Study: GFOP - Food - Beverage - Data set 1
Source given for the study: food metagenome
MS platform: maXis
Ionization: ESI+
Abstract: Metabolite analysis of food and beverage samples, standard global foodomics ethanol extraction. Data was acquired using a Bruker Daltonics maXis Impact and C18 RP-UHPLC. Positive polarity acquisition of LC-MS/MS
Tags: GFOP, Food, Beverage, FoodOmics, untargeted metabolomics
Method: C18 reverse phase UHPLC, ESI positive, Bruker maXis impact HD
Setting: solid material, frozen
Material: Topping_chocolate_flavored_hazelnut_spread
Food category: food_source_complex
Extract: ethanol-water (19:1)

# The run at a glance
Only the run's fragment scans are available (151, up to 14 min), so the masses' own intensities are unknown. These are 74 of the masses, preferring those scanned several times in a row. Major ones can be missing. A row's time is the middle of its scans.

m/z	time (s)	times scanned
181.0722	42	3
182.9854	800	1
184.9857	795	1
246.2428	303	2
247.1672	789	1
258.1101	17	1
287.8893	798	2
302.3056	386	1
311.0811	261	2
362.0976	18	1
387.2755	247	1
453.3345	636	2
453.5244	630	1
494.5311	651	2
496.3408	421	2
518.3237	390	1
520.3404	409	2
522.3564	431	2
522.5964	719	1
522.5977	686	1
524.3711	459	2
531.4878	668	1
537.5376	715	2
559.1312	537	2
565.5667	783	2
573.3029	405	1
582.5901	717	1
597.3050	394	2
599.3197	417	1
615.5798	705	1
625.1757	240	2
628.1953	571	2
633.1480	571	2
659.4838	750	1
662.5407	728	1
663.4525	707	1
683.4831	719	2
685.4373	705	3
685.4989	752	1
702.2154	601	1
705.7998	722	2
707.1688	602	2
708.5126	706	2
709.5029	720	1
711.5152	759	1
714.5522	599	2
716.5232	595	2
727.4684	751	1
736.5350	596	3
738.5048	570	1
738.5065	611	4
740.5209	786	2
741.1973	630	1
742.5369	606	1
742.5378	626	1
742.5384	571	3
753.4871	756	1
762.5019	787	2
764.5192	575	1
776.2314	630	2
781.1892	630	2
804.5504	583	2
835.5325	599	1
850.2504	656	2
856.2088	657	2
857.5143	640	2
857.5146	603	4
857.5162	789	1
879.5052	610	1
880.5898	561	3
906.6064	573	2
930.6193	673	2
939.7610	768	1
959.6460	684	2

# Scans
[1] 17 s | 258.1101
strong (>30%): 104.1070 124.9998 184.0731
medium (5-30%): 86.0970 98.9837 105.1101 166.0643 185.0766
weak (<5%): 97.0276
C8H20NO6P, seen as [M+H]+. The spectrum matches Glycero-3-phosphocholine, C[N+](C)(C)CCOP(=O)([O-])OCC(O)CO (MSI level 2).
Peak assignments:
86.0970 C5H12N+
98.9837 H4O4P+
104.1070 C5H14NO+ choline
124.9998 C2H6O4P+
184.0731 C5H15NO4P+ phosphocholine head group

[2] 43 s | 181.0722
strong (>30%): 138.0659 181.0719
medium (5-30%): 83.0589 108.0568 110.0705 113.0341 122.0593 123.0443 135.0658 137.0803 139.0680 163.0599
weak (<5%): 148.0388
Neutral formula C7H8N4O2 ([M+H]+); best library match Theobromine, SMILES Cn1cnc2c1c(=O)[nH]c(=O)n2C.
Peak assignments:
110.0705 C5H8N3+
113.0341 C4H5N2O2+
135.0658 C6H7N4+
138.0659 C6H8N3O+
181.0719 precursor

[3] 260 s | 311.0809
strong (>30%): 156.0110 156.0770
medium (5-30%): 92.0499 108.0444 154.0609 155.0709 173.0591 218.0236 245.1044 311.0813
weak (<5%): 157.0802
Likely Sulfadimethoxine, COc1cc(NS(=O)(=O)c2ccc(N)cc2)nc(OC)n1 (C12H14N4O4S, [M+H]+). Confidence 0.79.
Candidates for C12H14N4O4S [M+H]+, with the chance of each:
79% Sulfadimethoxine, COc1cc(NS(=O)(=O)c2ccc(N)cc2)nc(OC)n1
9% sulphamoprine, COc1cc(OC)nc(NS(=O)(=O)c2ccc(N)cc2)n1
5% Sulfadoxine, COc1ncnc(NS(=O)(=O)c2ccc(N)cc2)c1OC
7% something else
Peak assignments:
92.0499 C6H6N+ from *c1ccc(N)cc1
108.0444 C6H6NO+
154.0609 C6H8N3O2+ from *Nc1cc(OC)nc(OC)n1
155.0709 C8H11O3+
156.0110 C6H6NO2S+ from *S(=O)(=O)c1ccc(N)cc1
156.0770 C6H10N3O2+ from *Nc1cc(OC)nc(OC)n1
218.0236 C6H8N3O4S+ from *S(=O)(=O)Nc1cc(OC)nc(OC)n1
245.1044 C12H13N4O2+
311.0813 precursor

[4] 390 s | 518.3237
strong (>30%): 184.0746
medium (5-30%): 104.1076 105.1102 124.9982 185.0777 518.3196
Level 3: LPC 18:3 | C26H48NO7P | [M+H]+.
Peak assignments:
104.1076 C5H14NO+
184.0746 C12H10NO+
518.3196 precursor

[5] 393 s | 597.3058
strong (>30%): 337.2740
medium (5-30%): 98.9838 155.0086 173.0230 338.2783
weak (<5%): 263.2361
A weak lead: LPI 18:2, C27H49O12P, [M+H]+. Confidence 0.67.
Peak assignments:
98.9838 H4O4P+
263.2361 C18H31O+
337.2740 C21H37O3+

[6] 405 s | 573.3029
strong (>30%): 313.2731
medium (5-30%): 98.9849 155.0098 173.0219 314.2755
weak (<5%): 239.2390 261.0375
Probably LPI 16:0, C25H49O12P, as [M+H]+. Confidence 0.90.
Peak assignments:
98.9849 H4O4P+
155.0098 C3H8O5P+
173.0219 C3H10O6P+
261.0375 C6H14O9P+
313.2731 C19H37O3+

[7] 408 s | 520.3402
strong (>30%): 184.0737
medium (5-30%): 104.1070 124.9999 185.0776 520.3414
[M+H]+ of LPC 18:2, C26H50NO7P (rule-based lipid annotation).
Peak assignments:
104.1070 C5H14NO+
124.9999 C2H6O4P+
184.0737 C5H15NO4P+
520.3414 precursor

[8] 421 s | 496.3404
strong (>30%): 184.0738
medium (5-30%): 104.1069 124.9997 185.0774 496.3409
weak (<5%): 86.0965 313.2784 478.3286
Level 3: LPC 16:0 | C24H50NO7P | [M+H]+.
Peak assignments:
86.0965 C5H12N+
104.1069 C5H14NO+
124.9997 C2H6O4P+
184.0738 C5H15NO4P+
478.3286 C24H49NO6P+
496.3409 precursor

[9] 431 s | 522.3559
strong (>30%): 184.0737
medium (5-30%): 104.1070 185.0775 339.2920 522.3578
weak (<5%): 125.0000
Fragments are those of a lysophosphatidylcholine. Mass fits LPC 18:1, C26H52NO7P, as [M+H]+. The chain is known only by its carbons and double bonds.
Peak assignments:
104.1070 C5H14NO+
125.0000 C2H6O4P+
184.0737 C5H15NO4P+
522.3578 precursor

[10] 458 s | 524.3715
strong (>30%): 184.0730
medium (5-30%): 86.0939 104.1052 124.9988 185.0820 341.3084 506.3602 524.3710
LPC 18:0, C26H54NO7P, [M+H]+ (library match).
Peak assignments:
124.9988 C2H6O4P+
184.0730 C5H15NO4P+
506.3602 C26H53NO6P+
524.3710 precursor

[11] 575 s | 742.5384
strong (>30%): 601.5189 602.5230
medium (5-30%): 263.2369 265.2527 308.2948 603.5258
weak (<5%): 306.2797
Lipid: PE 36:3 (C41H76NO8P, [M+H]+).
Peak assignments:
263.2369 C18H31O+
265.2527 C18H33O+
306.2797 C20H36NO+
308.2948 C20H38NO+
601.5189 C39H69O4+

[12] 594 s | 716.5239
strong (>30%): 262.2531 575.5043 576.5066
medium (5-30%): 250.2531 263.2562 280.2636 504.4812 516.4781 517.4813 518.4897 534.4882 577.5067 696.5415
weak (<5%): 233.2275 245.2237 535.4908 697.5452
PE 34:2, C39H74NO8P, [M+H]+; phosphatidylethanolamine by its class-specific fragments.
Peak assignments:
233.2275 C17H29+
250.2531 C17H32N+
262.2531 C18H32N+
280.2636 C18H34NO+
516.4781 C34H62NO2+
518.4897 C34H64NO2+
534.4882 C34H64NO3+
575.5043 C37H67O4+

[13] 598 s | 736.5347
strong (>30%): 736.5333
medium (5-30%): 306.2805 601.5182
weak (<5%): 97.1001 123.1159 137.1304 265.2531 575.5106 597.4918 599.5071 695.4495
A weak lead: HexCer 34:2;O3, C40H75NO9, [M+Na]+. Another ion of the same compound would help confirm this. Confidence 0.89.
Peak assignments:
123.1159 C9H15+
265.2531 C18H33O+
306.2805 C20H36NO+
599.5071 C39H67O4+
736.5333 precursor

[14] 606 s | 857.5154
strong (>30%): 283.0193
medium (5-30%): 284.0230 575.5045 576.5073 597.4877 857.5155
Ion C43H79NaO13P+, likely [M+Na]+ of C43H79O13P; structure open. Confidence 0.99. Likely class: Glycerophospholipids.
Peak assignments:
283.0193 C6H13NaO9P+
857.5155 precursor

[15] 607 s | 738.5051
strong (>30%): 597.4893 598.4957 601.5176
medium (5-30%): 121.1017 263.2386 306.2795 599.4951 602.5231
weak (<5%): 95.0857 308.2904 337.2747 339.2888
Level 3: PE 36:5 | C41H72NO8P | [M+H]+.
Peak assignments:
95.0857 C7H11+
121.1017 C9H13+
263.2386 C18H31O+
306.2795 C20H36NO+
337.2747 C21H37O3+
339.2888 C21H39O3+
597.4893 C39H65O4+
598.4957 C35H69NO4P+
601.5176 C39H69O4+

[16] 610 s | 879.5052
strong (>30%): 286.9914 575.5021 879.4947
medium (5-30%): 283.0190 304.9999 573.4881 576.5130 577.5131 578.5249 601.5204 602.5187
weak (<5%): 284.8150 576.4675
A weak lead: PI 36:5, C45H77O13P, [M+Na]+. A better scan would help confirm this. Confidence 0.54.
Peak assignments:
283.0190 C6H13NaO9P+
286.9914 C8H9NaO8P+
576.5130 C37H68O4+•
879.4947 precursor

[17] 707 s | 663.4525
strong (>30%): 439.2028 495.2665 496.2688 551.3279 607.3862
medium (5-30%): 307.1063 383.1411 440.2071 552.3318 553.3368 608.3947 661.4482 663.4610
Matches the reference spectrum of Tris(2,4-di-tert-butylphenyl)phosphate. Formula C42H63O4P, ion [M+H]+, structure CC(C)(C)c1ccc(OP(=O)(Oc2ccc(C(C)(C)C)cc2C(C)(C)C)Oc2ccc(C(C)(C)C)cc2C(C)(C)C)c(C(C)(C)C)c1.
Peak assignments:
383.1411 C22H24O4P+
439.2028 C26H32O4P+
495.2665 C30H40O4P+
551.3279 C34H48O4P+
663.4610 precursor

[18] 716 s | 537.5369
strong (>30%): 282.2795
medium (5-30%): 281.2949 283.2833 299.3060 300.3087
[M+H]+ of C34H68N2O2; a weak lead is N-[2-(hexadecanoylamino)ethyl]hexadecanamide, CCCCCCCCCCCCCCCC(=O)NCCNC(=O)CCCCCCCCCCCCCCC or something close to it. Confidence 0.68. Likely class: Fatty Acyls.
Peak assignments:
281.2949 C18H37N2+
282.2795 C18H36NO+
299.3060 C18H39N2O+

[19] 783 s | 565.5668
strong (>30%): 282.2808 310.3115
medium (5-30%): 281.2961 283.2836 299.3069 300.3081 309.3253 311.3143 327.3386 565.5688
[M+H]+ of C36H72N2O2; a weak lead is N-[2-(hexadecanoylamino)ethyl]octadecanamide, CCCCCCCCCCCCCCCCCC(=O)NCCNC(=O)CCCCCCCCCCCCCCC or something close to it. Confidence 0.64.
Peak assignments:
281.2961 C18H37N2+
282.2808 C18H36NO+
299.3069 C18H39N2O+
309.3253 C20H41N2+
310.3115 C20H40NO+
327.3386 C20H43N2O+
565.5688 precursor

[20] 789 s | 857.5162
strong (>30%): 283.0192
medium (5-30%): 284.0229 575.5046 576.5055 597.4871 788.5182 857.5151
Probably PI 34:2, C43H79O13P, as [M+Na]+. Confidence 0.72.
Peak assignments:
283.0192 C6H13NaO9P+
857.5151 precursor

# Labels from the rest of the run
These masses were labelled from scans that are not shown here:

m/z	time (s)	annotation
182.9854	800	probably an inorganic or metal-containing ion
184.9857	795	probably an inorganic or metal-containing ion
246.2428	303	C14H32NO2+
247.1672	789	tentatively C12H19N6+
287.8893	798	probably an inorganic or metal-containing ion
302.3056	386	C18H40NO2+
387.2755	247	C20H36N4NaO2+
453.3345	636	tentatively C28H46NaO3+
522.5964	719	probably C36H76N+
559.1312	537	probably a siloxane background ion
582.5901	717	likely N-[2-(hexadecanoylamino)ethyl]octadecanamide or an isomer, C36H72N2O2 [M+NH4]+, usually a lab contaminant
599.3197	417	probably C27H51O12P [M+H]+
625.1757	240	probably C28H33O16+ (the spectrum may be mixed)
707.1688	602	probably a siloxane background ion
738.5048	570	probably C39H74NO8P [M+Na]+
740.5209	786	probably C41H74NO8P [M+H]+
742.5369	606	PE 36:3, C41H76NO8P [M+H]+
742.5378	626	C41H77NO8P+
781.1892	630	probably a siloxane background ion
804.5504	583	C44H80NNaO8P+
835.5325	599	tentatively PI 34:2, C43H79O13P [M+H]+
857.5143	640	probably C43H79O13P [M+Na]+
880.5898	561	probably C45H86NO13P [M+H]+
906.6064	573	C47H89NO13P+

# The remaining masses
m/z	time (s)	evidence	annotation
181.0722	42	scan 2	putatively Theobromine, C7H8N4O2 [M+H]+
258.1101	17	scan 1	putatively Glycero-3-phosphocholine, C8H20NO6P [M+H]+
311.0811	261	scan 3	likely Sulfadimethoxine, C12H14N4O4S [M+H]+, often an added standard
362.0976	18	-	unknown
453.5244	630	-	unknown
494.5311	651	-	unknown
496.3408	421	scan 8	LPC 16:0, C24H50NO7P [M+H]+
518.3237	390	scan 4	LPC 18:3, C26H48NO7P [M+H]+
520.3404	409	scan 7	LPC 18:2, C26H50NO7P [M+H]+
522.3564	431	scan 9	LPC 18:1, C26H52NO7P [M+H]+
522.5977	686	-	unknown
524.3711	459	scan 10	putatively LPC 18:0, C26H54NO7P [M+H]+
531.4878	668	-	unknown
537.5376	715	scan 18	tentatively N-[2-(hexadecanoylamino)ethyl]hexadecanamide or an isomer, C34H68N2O2 [M+H]+, usually a lab contaminant
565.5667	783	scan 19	tentatively N-[2-(hexadecanoylamino)ethyl]octadecanamide or an isomer, C36H72N2O2 [M+H]+, usually a lab contaminant
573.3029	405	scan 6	likely LPI 16:0, C25H49O12P [M+H]+
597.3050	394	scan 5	tentatively LPI 18:2, C27H49O12P [M+H]+
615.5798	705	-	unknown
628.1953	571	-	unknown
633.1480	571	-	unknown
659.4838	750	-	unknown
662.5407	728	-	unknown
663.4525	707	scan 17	putatively Tris(2,4-di-tert-butylphenyl)phosphate, C42H63O4P [M+H]+, usually a lab contaminant
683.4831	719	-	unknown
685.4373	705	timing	probably [M+Na]+ of the molecule that gives 663.4525 (putatively Tris(2,4-di-tert-butylphenyl)phosphate), usually a lab contaminant
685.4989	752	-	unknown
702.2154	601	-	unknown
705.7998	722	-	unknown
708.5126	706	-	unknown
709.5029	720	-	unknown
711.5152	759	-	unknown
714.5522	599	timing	probably [M+H]+ of the molecule that gives 736.5350 (tentatively HexCer 34:2;O3)
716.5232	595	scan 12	PE 34:2, C39H74NO8P [M+H]+
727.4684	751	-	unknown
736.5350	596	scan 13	tentatively HexCer 34:2;O3, C40H75NO9 [M+Na]+
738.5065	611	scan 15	PE 36:5, C41H72NO8P [M+H]+
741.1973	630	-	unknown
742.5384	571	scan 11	PE 36:3, C41H76NO8P [M+H]+
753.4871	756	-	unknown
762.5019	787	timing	probably [M+Na]+ of the molecule that gives 740.5209 (C41H74NO8P)
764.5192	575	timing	probably [M+Na]+ of the molecule that gives 742.5384 (PE 36:3)
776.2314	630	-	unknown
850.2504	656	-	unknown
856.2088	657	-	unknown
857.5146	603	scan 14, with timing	probably [M+Na]+ of the molecule that gives 835.5325 (tentatively PI 34:2)
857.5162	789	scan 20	likely PI 34:2, C43H79O13P [M+Na]+
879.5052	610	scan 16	tentatively PI 36:5, C45H77O13P [M+Na]+
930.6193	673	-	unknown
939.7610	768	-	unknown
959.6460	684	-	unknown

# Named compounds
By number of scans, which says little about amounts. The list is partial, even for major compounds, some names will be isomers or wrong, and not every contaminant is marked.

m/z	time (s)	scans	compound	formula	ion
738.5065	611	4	PE 36:5	C41H72NO8P	[M+H]+
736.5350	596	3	tentatively HexCer 34:2;O3	C40H75NO9	[M+Na]+
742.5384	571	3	PE 36:3	C41H76NO8P	[M+H]+
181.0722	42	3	putatively Theobromine	C7H8N4O2	[M+H]+
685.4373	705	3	putatively Tris(2,4-di-tert-butylphenyl)phosphate, usually a lab contaminant	C42H63O4P	probably [M+Na]+
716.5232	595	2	PE 34:2	C39H74NO8P	[M+H]+
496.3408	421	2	LPC 16:0	C24H50NO7P	[M+H]+
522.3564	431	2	LPC 18:1	C26H52NO7P	[M+H]+
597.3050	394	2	tentatively LPI 18:2	C27H49O12P	[M+H]+
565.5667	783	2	tentatively N-[2-(hexadecanoylamino)ethyl]octadecanamide or an isomer, usually a lab contaminant	C36H72N2O2	[M+H]+
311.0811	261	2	likely Sulfadimethoxine, often an added standard	C12H14N4O4S	[M+H]+
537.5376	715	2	tentatively N-[2-(hexadecanoylamino)ethyl]hexadecanamide or an isomer, usually a lab contaminant	C34H68N2O2	[M+H]+
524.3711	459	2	putatively LPC 18:0	C26H54NO7P	[M+H]+
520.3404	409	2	LPC 18:2	C26H50NO7P	[M+H]+
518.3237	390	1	LPC 18:3	C26H48NO7P	[M+H]+
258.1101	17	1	putatively Glycero-3-phosphocholine	C8H20NO6P	[M+H]+
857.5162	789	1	likely PI 34:2	C43H79O13P	[M+Na]+
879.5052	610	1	tentatively PI 36:5	C45H77O13P	[M+Na]+
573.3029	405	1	likely LPI 16:0	C25H49O12P	[M+H]+